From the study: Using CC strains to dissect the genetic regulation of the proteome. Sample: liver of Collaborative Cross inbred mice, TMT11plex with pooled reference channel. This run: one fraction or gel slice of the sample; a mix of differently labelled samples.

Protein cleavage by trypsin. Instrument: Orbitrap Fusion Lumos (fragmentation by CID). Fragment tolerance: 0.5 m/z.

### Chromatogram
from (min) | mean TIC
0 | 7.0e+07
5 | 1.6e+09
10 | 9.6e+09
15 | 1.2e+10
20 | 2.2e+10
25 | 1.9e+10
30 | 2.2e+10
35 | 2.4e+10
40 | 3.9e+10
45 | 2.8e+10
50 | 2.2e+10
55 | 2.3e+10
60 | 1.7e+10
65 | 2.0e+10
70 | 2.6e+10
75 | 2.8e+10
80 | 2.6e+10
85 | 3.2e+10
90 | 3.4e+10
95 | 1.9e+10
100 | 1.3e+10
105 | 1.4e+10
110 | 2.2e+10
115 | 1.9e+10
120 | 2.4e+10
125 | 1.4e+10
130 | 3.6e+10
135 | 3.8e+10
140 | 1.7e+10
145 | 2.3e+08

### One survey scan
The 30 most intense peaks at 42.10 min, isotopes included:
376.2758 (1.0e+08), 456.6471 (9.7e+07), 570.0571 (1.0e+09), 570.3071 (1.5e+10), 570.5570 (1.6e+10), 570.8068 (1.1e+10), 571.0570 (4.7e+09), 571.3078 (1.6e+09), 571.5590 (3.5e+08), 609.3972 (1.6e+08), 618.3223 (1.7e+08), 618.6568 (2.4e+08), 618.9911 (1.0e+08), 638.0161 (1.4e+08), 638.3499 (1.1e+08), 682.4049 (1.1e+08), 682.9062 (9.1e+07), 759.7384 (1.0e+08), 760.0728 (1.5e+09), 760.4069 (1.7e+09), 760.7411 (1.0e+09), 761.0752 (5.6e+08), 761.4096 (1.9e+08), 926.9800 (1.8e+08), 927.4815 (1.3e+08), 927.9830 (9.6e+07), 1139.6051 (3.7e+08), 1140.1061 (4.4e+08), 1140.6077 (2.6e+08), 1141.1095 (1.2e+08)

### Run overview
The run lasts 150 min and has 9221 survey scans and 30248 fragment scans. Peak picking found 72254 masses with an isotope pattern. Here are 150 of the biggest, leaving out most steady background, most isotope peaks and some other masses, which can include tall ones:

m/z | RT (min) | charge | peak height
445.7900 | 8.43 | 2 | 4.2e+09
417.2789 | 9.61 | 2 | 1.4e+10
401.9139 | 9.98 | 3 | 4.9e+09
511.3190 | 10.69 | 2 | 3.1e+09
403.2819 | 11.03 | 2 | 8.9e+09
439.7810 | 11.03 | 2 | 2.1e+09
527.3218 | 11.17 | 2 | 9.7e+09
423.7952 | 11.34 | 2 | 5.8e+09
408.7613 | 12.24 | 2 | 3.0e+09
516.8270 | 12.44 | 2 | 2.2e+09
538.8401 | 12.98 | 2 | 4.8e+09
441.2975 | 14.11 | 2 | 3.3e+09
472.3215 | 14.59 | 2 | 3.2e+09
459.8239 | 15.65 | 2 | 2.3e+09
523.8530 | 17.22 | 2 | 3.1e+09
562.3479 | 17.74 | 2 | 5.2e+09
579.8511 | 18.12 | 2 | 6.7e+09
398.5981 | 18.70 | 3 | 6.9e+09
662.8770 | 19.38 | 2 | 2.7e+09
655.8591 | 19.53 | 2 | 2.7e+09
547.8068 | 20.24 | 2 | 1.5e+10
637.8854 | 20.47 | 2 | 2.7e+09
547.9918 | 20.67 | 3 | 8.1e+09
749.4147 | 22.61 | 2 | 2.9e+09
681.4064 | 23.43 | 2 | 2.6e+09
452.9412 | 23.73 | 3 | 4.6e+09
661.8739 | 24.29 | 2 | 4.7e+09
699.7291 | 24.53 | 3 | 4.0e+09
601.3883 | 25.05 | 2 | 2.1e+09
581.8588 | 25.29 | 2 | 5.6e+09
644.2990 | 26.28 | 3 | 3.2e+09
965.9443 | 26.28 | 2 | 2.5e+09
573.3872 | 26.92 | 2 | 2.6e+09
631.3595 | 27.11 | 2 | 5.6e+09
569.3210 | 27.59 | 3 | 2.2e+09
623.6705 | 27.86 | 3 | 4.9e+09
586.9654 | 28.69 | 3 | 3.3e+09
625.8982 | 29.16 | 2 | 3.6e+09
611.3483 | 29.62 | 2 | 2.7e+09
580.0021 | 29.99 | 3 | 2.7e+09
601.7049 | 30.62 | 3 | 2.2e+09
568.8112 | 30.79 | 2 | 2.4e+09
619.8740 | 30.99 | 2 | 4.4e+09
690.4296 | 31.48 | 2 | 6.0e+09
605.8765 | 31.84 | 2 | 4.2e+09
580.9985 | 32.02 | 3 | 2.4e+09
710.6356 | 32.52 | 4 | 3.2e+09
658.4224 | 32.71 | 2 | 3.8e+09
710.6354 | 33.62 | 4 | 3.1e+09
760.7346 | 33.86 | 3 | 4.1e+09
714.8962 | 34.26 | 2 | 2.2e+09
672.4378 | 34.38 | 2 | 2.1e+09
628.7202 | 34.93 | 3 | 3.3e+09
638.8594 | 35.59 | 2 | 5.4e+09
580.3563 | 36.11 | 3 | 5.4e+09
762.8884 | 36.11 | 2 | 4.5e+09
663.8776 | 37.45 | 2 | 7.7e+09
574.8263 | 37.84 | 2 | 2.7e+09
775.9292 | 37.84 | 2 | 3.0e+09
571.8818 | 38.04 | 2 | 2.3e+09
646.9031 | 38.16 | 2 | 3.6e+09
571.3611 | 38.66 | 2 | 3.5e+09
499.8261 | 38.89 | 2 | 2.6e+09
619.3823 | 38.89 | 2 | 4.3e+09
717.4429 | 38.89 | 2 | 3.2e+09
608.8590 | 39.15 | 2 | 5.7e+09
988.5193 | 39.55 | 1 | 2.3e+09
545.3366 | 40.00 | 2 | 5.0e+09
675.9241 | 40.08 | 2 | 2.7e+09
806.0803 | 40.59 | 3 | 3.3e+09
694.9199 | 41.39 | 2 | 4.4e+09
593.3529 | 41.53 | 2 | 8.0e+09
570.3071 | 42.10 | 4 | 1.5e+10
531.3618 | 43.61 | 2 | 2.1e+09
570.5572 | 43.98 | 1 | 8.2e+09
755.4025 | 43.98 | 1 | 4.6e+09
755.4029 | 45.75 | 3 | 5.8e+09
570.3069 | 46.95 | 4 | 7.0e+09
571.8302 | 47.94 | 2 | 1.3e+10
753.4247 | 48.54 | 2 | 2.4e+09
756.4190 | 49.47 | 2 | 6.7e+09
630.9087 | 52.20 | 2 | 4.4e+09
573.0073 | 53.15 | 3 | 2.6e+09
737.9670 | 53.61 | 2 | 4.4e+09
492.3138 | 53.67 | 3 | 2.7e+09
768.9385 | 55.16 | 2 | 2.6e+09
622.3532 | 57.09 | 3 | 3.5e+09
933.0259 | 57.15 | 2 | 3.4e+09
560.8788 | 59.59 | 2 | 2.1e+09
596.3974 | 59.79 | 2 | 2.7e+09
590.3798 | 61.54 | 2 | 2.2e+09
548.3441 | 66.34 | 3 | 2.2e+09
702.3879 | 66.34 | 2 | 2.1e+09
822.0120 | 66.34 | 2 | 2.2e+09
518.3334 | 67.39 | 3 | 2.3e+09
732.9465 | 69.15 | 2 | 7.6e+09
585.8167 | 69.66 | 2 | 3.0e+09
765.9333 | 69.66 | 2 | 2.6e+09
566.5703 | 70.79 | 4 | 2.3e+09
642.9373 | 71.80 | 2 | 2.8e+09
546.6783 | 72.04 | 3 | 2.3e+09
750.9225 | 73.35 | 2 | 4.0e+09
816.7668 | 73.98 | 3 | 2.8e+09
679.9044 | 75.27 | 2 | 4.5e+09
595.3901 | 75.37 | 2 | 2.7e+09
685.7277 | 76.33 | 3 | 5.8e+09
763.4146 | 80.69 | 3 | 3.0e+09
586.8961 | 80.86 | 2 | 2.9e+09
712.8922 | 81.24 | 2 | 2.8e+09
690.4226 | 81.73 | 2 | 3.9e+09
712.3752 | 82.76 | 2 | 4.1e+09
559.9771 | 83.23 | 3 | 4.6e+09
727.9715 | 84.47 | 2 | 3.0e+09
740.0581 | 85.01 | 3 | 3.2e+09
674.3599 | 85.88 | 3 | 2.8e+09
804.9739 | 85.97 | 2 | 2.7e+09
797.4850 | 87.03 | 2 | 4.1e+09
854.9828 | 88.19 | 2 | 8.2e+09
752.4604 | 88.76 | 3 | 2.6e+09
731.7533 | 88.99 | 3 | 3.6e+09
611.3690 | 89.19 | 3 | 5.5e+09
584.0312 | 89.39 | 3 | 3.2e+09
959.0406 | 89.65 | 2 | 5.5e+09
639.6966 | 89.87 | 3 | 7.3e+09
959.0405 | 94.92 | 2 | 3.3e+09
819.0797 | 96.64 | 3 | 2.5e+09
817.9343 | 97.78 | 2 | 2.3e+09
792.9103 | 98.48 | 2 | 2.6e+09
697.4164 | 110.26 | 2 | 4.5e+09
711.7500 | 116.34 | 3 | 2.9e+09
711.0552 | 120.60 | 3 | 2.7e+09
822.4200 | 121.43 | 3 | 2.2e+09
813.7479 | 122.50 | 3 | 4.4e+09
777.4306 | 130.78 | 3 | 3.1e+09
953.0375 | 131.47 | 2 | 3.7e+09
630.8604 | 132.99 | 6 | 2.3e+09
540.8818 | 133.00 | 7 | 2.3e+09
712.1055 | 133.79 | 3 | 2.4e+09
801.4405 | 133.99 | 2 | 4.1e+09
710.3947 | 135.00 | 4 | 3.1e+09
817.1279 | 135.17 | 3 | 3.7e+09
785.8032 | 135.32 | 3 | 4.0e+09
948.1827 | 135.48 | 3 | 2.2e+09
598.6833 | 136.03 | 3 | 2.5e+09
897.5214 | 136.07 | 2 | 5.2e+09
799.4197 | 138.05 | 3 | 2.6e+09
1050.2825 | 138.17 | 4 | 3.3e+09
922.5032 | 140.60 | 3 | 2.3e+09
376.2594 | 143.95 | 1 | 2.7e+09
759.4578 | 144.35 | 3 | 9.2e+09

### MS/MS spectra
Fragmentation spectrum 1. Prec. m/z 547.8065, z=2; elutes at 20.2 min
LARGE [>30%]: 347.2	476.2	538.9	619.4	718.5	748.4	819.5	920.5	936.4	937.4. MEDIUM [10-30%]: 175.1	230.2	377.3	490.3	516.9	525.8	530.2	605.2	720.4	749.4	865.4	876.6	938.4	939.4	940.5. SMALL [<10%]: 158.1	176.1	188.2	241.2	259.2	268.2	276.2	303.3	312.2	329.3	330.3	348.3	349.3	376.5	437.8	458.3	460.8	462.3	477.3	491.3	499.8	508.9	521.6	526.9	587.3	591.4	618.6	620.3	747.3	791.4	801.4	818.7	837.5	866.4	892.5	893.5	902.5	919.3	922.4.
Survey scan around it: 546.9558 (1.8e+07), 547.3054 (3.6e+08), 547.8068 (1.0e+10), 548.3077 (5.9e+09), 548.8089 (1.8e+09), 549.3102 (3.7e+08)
Top candidate: [TMT6plex]-FLEEATR
Conf.: 99%
Marked peaks:
175.1	y1
276.2	y2
347.2	y3
476.2	y4
605.2	y5
303.3	y5^2
718.5	y6
377.3	b1
490.3	b2
619.4	b3
748.4	b4
819.5	b5
920.5	b6
158.1	y1-NH3
259.2	y2-NH3
329.3	y3-H2O
458.3	y4-H2O
587.3	y5-H2O
801.4	b5-H2O
902.5	b6-H2O
349.3	a1
462.3	a2
591.4	a3
720.4	a4
892.5	a6
538.9	p-H2O^2
477.3	y4 iso1
491.3	b2 iso1
620.3	b3 iso1
749.4	b4 iso1

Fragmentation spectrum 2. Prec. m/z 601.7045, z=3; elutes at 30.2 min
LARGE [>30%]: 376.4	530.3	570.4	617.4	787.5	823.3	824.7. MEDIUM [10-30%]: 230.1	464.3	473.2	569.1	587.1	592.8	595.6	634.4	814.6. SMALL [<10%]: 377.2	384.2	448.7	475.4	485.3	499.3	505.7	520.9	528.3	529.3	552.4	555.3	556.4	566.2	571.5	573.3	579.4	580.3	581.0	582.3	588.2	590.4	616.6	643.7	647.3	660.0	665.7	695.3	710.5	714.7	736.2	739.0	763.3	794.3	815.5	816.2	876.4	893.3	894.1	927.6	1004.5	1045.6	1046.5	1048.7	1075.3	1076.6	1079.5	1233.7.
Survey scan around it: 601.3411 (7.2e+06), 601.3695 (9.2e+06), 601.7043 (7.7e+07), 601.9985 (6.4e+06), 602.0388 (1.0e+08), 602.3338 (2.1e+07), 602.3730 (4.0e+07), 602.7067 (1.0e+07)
Top candidate: [TMT6plex]-PGTDYLK[TMT6plex]PPK[TMT6plex]
Conf.: 99%
Marked peaks:
376.4	y1
473.2	y2
570.4	y3
927.6	y4
464.3	y4^2
520.9	y5^2
660.0	y7^2
710.5	y8^2
739.0	y9^2
384.2	b2
485.3	b3
876.4	b6
1233.7	b7
617.4	b7^2
665.7	b8^2
552.4	y3-H2O
582.3	b4-H2O
377.2	y1 iso1
571.5	y3 iso1

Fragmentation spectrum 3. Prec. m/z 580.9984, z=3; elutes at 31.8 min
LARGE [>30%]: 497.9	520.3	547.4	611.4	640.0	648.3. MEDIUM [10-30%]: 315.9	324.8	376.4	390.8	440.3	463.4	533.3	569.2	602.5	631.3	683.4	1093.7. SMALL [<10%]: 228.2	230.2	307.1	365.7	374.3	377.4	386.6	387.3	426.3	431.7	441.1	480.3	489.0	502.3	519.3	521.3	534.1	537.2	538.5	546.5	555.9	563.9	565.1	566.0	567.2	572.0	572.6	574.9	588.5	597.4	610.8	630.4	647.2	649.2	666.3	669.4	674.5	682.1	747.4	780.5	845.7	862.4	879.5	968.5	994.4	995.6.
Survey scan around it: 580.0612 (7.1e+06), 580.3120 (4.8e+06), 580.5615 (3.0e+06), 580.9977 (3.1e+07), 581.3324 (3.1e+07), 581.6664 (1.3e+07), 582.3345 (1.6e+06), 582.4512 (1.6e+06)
Top candidate: [TMT6plex]-HLWNVDVQGSK[TMT6plex]
Conf.: 99%
Marked peaks:
376.4	y1
463.4	y2
520.3	y3
648.3	y4
747.4	y5
374.3	y5^2
862.4	y6
480.3	b2
666.3	b3
780.5	b4
390.8	b4^2
879.5	b5
440.3	b5^2
994.4	b6
497.9	b6^2
1093.7	b7
547.4	b7^2
611.4	b8^2
640.0	b9^2
683.4	b10^2
502.3	y3-H2O
630.4	y4-H2O
602.5	b8-H2O^2
674.5	b10-H2O^2
324.8	y4^2 or b3-H2O^2
377.4	y1 iso1
521.3	y3 iso1
649.2	y4 iso1

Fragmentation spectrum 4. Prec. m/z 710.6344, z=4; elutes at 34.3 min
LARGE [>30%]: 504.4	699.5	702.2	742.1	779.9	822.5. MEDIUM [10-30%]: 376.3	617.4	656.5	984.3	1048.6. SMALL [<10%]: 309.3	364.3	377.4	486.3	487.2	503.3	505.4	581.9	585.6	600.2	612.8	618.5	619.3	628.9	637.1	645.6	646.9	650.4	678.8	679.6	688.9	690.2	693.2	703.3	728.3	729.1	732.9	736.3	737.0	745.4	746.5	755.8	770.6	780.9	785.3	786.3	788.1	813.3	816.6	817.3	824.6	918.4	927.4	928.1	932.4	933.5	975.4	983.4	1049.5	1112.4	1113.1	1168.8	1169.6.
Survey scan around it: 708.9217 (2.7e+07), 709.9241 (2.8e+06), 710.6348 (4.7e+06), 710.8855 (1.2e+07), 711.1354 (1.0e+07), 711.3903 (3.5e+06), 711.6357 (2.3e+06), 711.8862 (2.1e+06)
Top candidate: [TMT6plex]-QTMQVDEHARPQTTLEQLQK[TMT6plex]
Conf.: 99%
Marked peaks:
376.3	y1
504.4	y2
617.4	y3
932.4	b6
656.5	b15^3
742.1	b17^3
1168.8	b18^2
779.9	b18^3
822.5	b19^3 or y19-H2O^3
377.4	y1 iso1
505.4	y2 iso1
933.5	b6 iso1

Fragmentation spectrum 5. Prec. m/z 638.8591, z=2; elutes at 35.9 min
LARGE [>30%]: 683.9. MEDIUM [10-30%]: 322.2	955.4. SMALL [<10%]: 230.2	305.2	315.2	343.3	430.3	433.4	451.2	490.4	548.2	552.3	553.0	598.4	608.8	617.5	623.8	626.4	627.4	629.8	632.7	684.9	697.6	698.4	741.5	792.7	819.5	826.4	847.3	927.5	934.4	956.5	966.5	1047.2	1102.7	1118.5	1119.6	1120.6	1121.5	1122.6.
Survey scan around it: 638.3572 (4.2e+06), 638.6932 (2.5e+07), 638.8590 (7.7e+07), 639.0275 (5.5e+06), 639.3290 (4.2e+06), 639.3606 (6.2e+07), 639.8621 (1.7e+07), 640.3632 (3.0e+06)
Top candidate: [TMT6plex]-LSPVAEEFR
Conf.: 99%
Marked peaks:
322.2	y2
451.2	y3
847.3	y7
934.4	y8
343.3	b1
430.3	b2
626.4	b4
697.6	b5
826.4	b6
955.4	b7
1102.7	b8
629.8	p-H2O^2
956.5	b7 iso1

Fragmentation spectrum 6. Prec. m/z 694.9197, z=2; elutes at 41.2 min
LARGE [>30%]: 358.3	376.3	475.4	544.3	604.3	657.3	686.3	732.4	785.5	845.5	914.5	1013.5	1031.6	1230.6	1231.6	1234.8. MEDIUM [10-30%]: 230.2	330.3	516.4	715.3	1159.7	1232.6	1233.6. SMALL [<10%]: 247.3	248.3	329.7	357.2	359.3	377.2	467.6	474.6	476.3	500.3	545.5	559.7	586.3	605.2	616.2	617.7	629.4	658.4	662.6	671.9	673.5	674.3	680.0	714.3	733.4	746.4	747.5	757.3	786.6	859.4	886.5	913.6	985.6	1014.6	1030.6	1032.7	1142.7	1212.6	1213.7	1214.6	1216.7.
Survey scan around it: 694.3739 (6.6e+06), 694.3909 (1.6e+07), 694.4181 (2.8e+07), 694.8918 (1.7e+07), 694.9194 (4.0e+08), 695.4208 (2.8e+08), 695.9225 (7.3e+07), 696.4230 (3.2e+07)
Top candidate: [TMT6plex]-QWLQEVK[TMT6plex]
Conf.: 99%
Marked peaks:
376.3	y1
475.4	y2
604.3	y3
732.4	y4
845.5	y5
1031.6	y6
544.3	b2
657.3	b3
785.5	b4
914.5	b5
1013.5	b6
586.3	y3-H2O
714.3	y4-H2O
715.3	y4-NH3
330.3	a1
629.4	a3
757.3	a4
886.5	a5
985.6	a6
358.3	b1 or y1-H2O
516.4	a2 or y6^2
686.3	p-H2O^2
377.2	y1 iso1
476.3	y2 iso1
605.2	y3 iso1
658.4	b3 iso1
733.4	y4 iso1
786.6	b4 iso1
1032.7	y6 iso1

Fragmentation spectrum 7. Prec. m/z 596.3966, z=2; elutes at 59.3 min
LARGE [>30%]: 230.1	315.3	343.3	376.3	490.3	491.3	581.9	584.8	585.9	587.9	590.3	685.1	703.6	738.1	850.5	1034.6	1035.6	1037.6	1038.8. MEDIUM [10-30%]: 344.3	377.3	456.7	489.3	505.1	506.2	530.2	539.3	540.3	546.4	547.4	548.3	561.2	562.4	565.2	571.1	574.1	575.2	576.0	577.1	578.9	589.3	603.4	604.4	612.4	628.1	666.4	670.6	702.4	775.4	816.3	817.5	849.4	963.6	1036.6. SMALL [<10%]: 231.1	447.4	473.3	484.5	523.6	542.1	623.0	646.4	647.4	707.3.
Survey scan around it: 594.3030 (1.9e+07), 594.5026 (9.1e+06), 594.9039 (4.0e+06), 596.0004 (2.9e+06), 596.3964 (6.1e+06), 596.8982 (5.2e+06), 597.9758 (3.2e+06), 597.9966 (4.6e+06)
Top candidate: [TMT6plex]-LFVGGIK[TMT6plex]
Conf.: 45%
Alternative assignments: [TMT6plex]-LFVGGLK[TMT6plex] [45%]
Marked peaks, taking the likeliest candidate:
376.3	y1
489.3	y2
546.4	y3
603.4	y4
702.4	y5
849.4	y6
343.3	b1
490.3	b2
589.3	b3
646.4	b4
703.6	b5
315.3	a1

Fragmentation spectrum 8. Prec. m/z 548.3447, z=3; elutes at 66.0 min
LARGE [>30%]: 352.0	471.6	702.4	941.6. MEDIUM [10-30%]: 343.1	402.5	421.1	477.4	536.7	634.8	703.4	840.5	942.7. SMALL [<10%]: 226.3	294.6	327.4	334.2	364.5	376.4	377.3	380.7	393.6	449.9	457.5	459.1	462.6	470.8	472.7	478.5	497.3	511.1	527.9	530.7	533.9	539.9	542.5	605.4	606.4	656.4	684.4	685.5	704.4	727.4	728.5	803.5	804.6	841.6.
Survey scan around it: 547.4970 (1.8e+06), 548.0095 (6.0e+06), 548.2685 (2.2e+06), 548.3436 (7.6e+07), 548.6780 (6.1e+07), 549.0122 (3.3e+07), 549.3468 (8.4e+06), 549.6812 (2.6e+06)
Top candidate: [TMT6plex]-LLEAAITPQTK[TMT6plex]
Conf.: 99%
Marked peaks:
477.4	y2
605.4	y3
702.4	y4
352.0	y4^2
803.5	y5
402.5	y5^2
343.1	b1
656.4	b4
727.4	b5
364.5	b5^2
840.5	b6
421.1	b6^2
941.6	b7
471.6	b7^2
634.8	b10^2
684.4	y4-H2O
449.9	y6-H2O^2
542.5	p-H2O^3
478.5	y2 iso1
606.4	y3 iso1
703.4	y4 iso1
728.5	b5 iso1
804.6	y5 iso1
841.6	b6 iso1
942.7	b7 iso1

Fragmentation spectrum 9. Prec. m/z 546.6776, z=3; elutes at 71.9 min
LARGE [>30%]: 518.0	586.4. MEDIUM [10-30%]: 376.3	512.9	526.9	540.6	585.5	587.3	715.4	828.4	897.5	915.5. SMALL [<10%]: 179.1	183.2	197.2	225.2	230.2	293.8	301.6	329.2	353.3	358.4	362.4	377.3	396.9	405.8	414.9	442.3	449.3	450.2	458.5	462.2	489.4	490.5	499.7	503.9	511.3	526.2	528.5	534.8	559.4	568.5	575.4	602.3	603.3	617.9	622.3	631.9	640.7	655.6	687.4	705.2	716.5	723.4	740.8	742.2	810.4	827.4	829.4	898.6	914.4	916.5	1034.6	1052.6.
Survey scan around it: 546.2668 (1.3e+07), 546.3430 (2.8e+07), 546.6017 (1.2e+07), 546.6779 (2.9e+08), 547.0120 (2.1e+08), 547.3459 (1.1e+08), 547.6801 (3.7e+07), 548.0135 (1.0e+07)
Top candidate: [TMT6plex]-VIC[Carbamidomethyl]ILSHPIK[TMT6plex]
Conf.: 99%
Marked peaks:
376.3	y1
489.4	y2
586.4	y3
293.8	y3^2
723.4	y4
362.4	y4^2
655.6	y9^2
602.3	b3
715.4	b4
828.4	b5
414.9	b5^2
915.5	b6
458.5	b6^2
1052.6	b7
526.9	b7^2
631.9	b9^2
897.5	b6-H2O
1034.6	b7-H2O
518.0	b7-H2O^2
540.6	p-H2O^3
377.3	y1 iso1
490.5	y2 iso1
587.3	y3 iso1
603.3	b3 iso1
716.5	b4 iso1
829.4	b5 iso1
898.6	b6-H2O iso1
916.5	b6 iso1

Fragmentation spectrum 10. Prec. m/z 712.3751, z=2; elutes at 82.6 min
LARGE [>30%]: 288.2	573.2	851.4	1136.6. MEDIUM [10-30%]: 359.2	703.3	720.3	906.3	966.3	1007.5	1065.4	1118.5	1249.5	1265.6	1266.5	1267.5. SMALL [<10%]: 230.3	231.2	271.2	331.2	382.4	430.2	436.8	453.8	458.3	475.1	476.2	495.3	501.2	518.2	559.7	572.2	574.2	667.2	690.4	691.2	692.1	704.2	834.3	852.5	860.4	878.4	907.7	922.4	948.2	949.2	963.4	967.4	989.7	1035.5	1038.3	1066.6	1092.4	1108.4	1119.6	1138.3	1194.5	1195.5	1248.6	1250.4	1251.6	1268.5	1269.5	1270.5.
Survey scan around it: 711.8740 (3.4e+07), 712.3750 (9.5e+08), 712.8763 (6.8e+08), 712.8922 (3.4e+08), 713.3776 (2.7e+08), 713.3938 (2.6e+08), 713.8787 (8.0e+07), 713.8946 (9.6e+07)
Top candidate: [TMT6plex]-EVDFWTELR
Conf.: 99%
Marked peaks:
288.2	y2
518.2	y4
851.4	y6
966.3	y7
1065.4	y8
359.2	b1
458.3	b2
573.2	b3
720.3	b4
906.3	b5
1007.5	b6
1136.6	b7
1249.5	b8
271.2	y2-NH3
501.2	y4-NH3
1118.5	b7-H2O
331.2	a1
430.2	a2
878.4	a5
1108.4	a7
703.3	p-H2O^2
574.2	b3 iso1
852.5	y6 iso1
967.4	y7 iso1
1119.6	b7-H2O iso1
1250.4	b8 iso1

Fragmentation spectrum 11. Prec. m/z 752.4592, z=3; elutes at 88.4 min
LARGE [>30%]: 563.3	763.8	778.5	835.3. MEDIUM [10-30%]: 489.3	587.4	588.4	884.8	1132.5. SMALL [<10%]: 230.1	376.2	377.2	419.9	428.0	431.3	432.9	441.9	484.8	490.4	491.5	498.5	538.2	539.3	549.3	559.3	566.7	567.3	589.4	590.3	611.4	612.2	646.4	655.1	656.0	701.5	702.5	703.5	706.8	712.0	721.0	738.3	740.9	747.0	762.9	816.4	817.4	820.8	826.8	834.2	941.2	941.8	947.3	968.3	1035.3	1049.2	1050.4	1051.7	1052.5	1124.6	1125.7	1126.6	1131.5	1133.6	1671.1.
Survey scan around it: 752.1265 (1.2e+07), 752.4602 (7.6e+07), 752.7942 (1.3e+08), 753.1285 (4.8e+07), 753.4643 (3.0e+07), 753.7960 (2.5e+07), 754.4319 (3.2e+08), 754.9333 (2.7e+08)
Top candidate: [TMT6plex]-K[TMT6plex]PPTLEPSMDIVLK[TMT6plex]
Conf.: 99%
Marked peaks:
376.2	y1
489.3	y2
588.4	y3
701.5	y4
816.4	y5
835.3	y13^2
587.4	b1
441.9	b4^2
498.5	b5^2
1124.6	b6
563.3	b6^2
611.4	b7^2
655.1	b8^2
589.4	y3 iso1
702.5	y4 iso1

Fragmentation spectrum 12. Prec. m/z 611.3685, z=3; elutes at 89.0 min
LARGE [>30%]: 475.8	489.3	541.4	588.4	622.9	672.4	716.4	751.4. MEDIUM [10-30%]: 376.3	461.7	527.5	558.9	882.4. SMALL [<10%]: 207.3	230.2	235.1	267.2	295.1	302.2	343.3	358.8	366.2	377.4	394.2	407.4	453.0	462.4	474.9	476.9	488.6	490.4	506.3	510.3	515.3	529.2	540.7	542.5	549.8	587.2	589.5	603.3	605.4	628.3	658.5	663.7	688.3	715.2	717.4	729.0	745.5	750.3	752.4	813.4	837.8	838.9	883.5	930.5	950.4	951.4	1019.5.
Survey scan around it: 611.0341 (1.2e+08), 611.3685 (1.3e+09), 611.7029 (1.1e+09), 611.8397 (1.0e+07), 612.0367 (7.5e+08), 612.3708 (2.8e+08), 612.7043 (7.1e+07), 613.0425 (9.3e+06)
Top candidate: [TMT6plex]-IYPLPHMYVIK[TMT6plex]
Conf.: 99%
Marked peaks:
376.3	y1
489.3	y2
588.4	y3
751.4	y4
882.4	y5
1019.5	y6
558.9	y7^2
745.5	y10^2
506.3	b2
716.4	b4
813.4	b5
407.4	b5^2
950.4	b6
475.8	b6^2
541.4	b7^2
622.9	b8^2
672.4	b9^2
729.0	b10^2
605.4	p-H2O^3
377.4	y1 iso1
490.4	y2 iso1
589.5	y3 iso1
717.4	b4 iso1
752.4	y4 iso1
883.5	y5 iso1
951.4	b6 iso1

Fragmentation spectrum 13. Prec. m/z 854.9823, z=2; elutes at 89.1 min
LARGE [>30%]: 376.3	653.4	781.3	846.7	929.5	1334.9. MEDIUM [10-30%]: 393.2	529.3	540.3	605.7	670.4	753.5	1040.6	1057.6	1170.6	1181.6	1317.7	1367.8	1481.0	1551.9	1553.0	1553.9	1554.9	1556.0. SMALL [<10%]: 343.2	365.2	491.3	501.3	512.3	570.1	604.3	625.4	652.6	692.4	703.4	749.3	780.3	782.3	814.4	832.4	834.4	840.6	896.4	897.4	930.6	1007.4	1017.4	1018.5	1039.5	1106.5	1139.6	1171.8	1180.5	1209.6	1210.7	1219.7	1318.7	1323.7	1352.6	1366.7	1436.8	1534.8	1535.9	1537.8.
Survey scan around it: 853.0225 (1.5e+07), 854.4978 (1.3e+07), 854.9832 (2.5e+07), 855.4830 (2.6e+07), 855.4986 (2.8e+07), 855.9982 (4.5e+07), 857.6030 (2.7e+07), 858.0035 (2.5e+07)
Top candidate: [TMT6plex]-LGEYGFQNAILVR
Conf.: 85%
Alternative assignments: something else [15%]
Marked peaks:
1017.4	y9
1180.5	y10
1366.7	y12
529.3	b3
692.4	b4
749.3	b5
896.4	b6
1209.6	b9
1534.8	b12
1007.4	b7-NH3
501.3	a3
1181.6	a9

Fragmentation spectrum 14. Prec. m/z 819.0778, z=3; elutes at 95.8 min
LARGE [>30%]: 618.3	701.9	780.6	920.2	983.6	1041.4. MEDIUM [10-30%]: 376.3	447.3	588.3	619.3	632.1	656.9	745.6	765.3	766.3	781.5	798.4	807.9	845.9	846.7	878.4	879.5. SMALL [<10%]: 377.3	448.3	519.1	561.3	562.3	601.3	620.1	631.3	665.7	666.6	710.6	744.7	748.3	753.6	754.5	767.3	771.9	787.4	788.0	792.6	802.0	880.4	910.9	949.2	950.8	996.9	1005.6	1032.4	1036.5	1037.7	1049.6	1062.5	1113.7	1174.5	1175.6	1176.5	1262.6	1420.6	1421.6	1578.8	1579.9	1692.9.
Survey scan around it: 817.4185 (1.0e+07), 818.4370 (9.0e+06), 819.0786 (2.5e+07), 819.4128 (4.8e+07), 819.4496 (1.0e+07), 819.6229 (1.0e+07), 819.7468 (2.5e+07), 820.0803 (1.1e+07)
Top candidate: [TMT6plex]-YFDSFGDLSSASAIM[Oxidation]GNAK[TMT6plex]
Conf.: 99%
Marked peaks:
376.3	y1
447.3	y2
561.3	y3
618.3	y4
765.3	y5
878.4	y6
1036.5	y8
1174.5	b8
631.3	b9^2
845.9	b14^2
601.3	y4-NH3
748.3	y5-NH3
665.7	b10-H2O^2
744.7	b12-H2O^2
780.6	b13-H2O^2
910.9	b15-H2O^2 or b15-NH3^2
377.3	y1 iso1
619.3	y4 iso1
879.5	y6 iso1

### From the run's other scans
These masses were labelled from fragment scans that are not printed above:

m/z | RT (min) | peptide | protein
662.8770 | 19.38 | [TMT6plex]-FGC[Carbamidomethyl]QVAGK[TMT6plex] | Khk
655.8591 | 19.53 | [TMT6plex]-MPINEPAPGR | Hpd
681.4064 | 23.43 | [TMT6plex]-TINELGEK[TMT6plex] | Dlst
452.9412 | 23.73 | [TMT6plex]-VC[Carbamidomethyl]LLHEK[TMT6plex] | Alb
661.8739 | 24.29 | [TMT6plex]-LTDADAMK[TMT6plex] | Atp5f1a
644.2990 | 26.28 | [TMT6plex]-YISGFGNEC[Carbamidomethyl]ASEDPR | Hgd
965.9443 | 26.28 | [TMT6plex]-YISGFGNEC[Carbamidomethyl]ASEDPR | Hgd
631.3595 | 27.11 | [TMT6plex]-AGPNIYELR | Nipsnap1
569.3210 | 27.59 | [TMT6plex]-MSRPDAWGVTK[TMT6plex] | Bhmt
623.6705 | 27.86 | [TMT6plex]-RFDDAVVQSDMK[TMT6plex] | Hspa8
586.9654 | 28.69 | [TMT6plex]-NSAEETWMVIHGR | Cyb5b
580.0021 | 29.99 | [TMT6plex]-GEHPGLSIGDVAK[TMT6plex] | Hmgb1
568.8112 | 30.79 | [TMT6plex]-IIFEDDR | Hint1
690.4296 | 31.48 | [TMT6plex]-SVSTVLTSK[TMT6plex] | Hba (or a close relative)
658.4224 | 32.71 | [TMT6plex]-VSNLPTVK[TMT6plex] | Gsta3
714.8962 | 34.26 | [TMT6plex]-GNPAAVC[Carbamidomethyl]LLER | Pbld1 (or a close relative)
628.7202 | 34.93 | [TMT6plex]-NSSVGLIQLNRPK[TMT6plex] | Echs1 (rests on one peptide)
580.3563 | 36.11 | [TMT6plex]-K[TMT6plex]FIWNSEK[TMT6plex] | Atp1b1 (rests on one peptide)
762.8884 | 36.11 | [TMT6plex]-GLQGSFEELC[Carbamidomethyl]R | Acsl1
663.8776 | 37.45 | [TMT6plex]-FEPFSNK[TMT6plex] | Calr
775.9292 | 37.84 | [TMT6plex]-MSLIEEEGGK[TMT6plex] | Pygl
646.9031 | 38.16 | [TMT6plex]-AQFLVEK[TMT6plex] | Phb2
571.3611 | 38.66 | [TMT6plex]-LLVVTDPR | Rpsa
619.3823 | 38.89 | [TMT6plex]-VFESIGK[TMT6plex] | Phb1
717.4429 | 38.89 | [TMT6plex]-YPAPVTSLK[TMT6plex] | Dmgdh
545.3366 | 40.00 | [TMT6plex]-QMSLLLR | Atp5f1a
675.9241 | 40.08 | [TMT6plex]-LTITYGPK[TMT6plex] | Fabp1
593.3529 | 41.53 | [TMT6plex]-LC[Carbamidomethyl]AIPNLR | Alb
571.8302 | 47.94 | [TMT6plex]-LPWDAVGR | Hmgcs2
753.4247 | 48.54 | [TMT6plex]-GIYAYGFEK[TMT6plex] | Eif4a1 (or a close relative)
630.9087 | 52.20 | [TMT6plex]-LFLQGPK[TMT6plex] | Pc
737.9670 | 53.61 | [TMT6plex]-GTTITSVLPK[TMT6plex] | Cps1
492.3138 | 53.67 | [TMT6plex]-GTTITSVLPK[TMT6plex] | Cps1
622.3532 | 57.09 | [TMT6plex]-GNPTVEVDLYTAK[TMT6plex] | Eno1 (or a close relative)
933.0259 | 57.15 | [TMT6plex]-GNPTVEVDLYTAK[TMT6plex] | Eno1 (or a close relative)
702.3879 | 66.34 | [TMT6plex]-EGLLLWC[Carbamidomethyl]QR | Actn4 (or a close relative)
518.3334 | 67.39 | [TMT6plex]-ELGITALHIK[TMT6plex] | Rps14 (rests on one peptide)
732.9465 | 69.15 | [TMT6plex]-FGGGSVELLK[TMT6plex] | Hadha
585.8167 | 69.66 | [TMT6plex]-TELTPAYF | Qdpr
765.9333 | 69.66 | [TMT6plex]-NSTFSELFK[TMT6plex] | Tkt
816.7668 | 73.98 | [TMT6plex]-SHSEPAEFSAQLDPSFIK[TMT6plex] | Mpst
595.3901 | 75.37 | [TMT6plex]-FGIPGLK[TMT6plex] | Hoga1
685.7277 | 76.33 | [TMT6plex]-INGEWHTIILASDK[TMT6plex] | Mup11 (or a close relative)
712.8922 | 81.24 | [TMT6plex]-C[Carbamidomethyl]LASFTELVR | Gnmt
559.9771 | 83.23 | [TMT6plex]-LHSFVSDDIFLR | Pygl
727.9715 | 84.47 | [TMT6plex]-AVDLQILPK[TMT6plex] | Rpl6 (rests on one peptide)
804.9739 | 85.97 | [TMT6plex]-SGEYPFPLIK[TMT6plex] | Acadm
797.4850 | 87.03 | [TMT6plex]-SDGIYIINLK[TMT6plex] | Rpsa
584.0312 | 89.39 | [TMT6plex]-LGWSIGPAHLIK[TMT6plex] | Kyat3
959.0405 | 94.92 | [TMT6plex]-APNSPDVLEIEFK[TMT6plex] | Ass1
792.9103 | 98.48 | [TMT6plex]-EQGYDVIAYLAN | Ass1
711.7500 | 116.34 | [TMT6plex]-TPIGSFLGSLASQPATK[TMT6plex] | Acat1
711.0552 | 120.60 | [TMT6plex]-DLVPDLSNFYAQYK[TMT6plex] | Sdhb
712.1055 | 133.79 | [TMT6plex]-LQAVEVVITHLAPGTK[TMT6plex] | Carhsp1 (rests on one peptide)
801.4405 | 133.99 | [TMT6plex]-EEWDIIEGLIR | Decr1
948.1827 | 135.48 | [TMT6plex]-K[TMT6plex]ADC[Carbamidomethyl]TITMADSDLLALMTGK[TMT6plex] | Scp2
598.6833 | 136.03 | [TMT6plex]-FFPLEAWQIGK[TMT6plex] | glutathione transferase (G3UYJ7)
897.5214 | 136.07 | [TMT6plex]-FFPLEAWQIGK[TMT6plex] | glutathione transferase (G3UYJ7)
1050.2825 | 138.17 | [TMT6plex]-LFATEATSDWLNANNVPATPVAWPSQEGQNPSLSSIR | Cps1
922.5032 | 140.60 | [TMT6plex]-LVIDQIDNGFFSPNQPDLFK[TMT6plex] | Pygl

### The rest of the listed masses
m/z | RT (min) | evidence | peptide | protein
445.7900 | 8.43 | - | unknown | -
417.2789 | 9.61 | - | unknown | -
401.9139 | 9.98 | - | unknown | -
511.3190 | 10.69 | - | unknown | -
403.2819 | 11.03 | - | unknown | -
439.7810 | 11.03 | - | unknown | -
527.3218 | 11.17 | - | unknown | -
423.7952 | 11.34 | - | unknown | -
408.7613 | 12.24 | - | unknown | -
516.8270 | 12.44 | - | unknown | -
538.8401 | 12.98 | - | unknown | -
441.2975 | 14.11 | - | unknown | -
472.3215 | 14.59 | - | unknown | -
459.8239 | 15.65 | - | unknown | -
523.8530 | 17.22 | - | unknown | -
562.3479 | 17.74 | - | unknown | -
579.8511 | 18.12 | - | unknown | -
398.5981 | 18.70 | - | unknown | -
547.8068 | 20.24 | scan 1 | [TMT6plex]-FLEEATR | Cps1
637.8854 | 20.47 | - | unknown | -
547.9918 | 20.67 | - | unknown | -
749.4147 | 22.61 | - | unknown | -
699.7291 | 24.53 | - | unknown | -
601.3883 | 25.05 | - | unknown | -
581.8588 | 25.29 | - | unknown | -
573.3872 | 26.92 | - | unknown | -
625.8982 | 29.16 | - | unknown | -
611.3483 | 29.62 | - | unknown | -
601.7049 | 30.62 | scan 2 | [TMT6plex]-PGTDYLK[TMT6plex]PPK[TMT6plex] | Arg1
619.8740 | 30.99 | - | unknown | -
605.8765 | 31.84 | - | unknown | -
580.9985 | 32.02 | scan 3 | [TMT6plex]-HLWNVDVQGSK[TMT6plex] | Asl
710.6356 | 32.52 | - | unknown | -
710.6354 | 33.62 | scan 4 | [TMT6plex]-QTMQVDEHARPQTTLEQLQK[TMT6plex] | Acaa2
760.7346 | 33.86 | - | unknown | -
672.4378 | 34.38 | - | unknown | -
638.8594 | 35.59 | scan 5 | [TMT6plex]-LSPVAEEFR | Apoa1
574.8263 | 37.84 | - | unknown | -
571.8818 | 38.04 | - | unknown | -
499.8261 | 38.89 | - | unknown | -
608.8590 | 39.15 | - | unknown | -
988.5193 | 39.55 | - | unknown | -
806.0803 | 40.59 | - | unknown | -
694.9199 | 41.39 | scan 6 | [TMT6plex]-QWLQEVK[TMT6plex] | Got2
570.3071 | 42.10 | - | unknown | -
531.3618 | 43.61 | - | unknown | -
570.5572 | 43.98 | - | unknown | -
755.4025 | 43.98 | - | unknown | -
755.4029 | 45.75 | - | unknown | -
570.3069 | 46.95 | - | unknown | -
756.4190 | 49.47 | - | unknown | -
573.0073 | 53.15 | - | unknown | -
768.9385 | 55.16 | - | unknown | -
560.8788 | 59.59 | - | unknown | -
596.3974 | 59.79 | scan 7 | [TMT6plex]-LFVGGIK[TMT6plex] (I or L uncertain) | Hnrnpa2b1 (or a close relative)
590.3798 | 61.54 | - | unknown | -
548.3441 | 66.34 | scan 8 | [TMT6plex]-LLEAAITPQTK[TMT6plex] | Cth
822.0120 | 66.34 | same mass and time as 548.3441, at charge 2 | [TMT6plex]-LLEAAITPQTK[TMT6plex] | Cth
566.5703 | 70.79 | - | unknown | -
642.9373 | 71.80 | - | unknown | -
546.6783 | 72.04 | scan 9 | [TMT6plex]-VIC[Carbamidomethyl]ILSHPIK[TMT6plex] | Gdi2
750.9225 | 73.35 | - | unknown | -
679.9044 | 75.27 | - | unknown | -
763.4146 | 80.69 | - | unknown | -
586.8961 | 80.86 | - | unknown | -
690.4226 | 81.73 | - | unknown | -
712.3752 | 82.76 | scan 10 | [TMT6plex]-EVDFWTELR | Ces1
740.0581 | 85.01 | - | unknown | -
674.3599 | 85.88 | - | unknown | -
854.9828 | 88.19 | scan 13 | [TMT6plex]-LGEYGFQNAILVR | Alb
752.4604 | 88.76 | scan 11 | [TMT6plex]-K[TMT6plex]PPTLEPSMDIVLK[TMT6plex] | Rrbp1
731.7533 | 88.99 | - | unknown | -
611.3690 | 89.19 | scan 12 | [TMT6plex]-IYPLPHMYVIK[TMT6plex] | Sdhb
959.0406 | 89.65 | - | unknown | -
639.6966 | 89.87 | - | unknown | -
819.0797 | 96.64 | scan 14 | [TMT6plex]-YFDSFGDLSSASAIM[Oxidation]GNAK[TMT6plex] | Hbb-b1 (or a close relative)
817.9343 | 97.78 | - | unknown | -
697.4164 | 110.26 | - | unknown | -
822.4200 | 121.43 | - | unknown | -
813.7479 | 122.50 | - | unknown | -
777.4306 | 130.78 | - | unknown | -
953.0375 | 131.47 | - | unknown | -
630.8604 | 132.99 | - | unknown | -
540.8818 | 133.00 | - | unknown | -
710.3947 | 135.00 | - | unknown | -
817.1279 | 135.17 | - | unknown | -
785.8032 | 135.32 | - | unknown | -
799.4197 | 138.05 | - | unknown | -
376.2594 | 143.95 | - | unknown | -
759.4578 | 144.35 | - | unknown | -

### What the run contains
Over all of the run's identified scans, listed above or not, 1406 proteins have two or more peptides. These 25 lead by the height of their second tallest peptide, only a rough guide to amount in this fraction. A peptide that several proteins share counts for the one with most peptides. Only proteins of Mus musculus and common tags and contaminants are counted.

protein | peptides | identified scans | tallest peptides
Albumin (Alb, P07724) | 15 | 23 | 8.2e+09 8.0e+09 8.0e+09
ATP synthase F(1) complex subunit alpha, mitochondrial (Atp5f1a, Q03265) | 17 | 27 | 5.0e+09 4.7e+09 1.1e+09
Glycogen phosphorylase, liver form (Pygl, Q9ET01) | 17 | 29 | 7.3e+09 4.6e+09 3.0e+09
Carbamoyl-phosphate synthase [ammonia], mitochondrial (Cps1, Q8C196) | 57 | 99 | 1.5e+10 4.4e+09 3.3e+09
Peroxiredoxin-1 (Prdx1, P35700) | 5 | 22 | 5.4e+09 3.9e+09 2.4e+08
Small ribosomal subunit protein uS2 (Rpsa, P14206) | 4 | 11 | 4.1e+09 3.5e+09 9.1e+08
Trifunctional enzyme subunit alpha, mitochondrial (Hadha, Q8BMS1) | 11 | 15 | 7.6e+09 3.0e+09 1.7e+08
Succinate dehydrogenase [ubiquinone] iron-sulfur subunit, mitochondrial (Sdhb, Q9CQA3) | 7 | 11 | 5.5e+09 2.7e+09 3.4e+07
Argininosuccinate synthase (Ass1, P16460) | 15 | 32 | 4.9e+09 2.6e+09 1.2e+08
Cystathionine gamma-lyase (Cth, Q8VCN5) | 10 | 17 | 2.2e+09 2.1e+09 4.4e+08
Medium-chain specific acyl-CoA dehydrogenase, mitochondrial (Acadm, P45952) | 6 | 7 | 2.7e+09 1.9e+09 3.3e+08
Betaine--homocysteine S-methyltransferase 1 (Bhmt, O35490) | 22 | 27 | 2.2e+09 1.8e+09 9.0e+08
Argininosuccinate lyase (Asl, Q91YI0) | 8 | 20 | 2.4e+09 1.8e+09 6.8e+08
Hydroxymethylglutaryl-CoA synthase, mitochondrial (Hmgcs2, P54869) | 15 | 32 | 1.3e+10 1.6e+09 6.7e+08
Endoplasmic reticulum chaperone BiP (Hspa5, P20029) | 10 | 24 | 1.6e+09 1.5e+09 1.4e+09
Succinate dehydrogenase [ubiquinone] flavoprotein subunit, mitochondrial (Sdha, Q8K2B3) | 12 | 23 | 2.0e+09 1.4e+09 1.0e+09
UTP--glucose-1-phosphate uridylyltransferase (Ugp2, Q91ZJ5) | 10 | 12 | 1.7e+09 1.4e+09 4.0e+08
Prohibitin-2 (Phb2, O35129) | 5 | 6 | 3.6e+09 1.4e+09 9.8e+07
Prohibitin 1 (Phb1, P67778) | 3 | 3 | 4.3e+09 1.4e+09 1.0e+08
Dihydrolipoyl dehydrogenase, mitochondrial (Dld, O08749) | 8 | 11 | 2.0e+09 1.3e+09 2.5e+08
Alcohol dehydrogenase class-3 (Adh5, P28474) | 4 | 6 | 1.4e+09 1.3e+09 7.6e+07
Glutamine amidotransferase-like class 1 domain-containing protein 3, mitochondrial (Gatd3, Q9D172) | 4 | 4 | 1.4e+09 1.3e+09 1.2e+08
Fatty acid synthase (Fasn, P19096) | 28 | 40 | 1.7e+09 1.2e+09 1.1e+09
Glyceraldehyde-3-phosphate dehydrogenase (Gapdh, P16858) | 18 | 27 | 1.2e+09 1.2e+09 7.8e+08
Arginase-1 (Arg1, Q61176) | 9 | 12 | 2.2e+09 1.2e+09 3.9e+08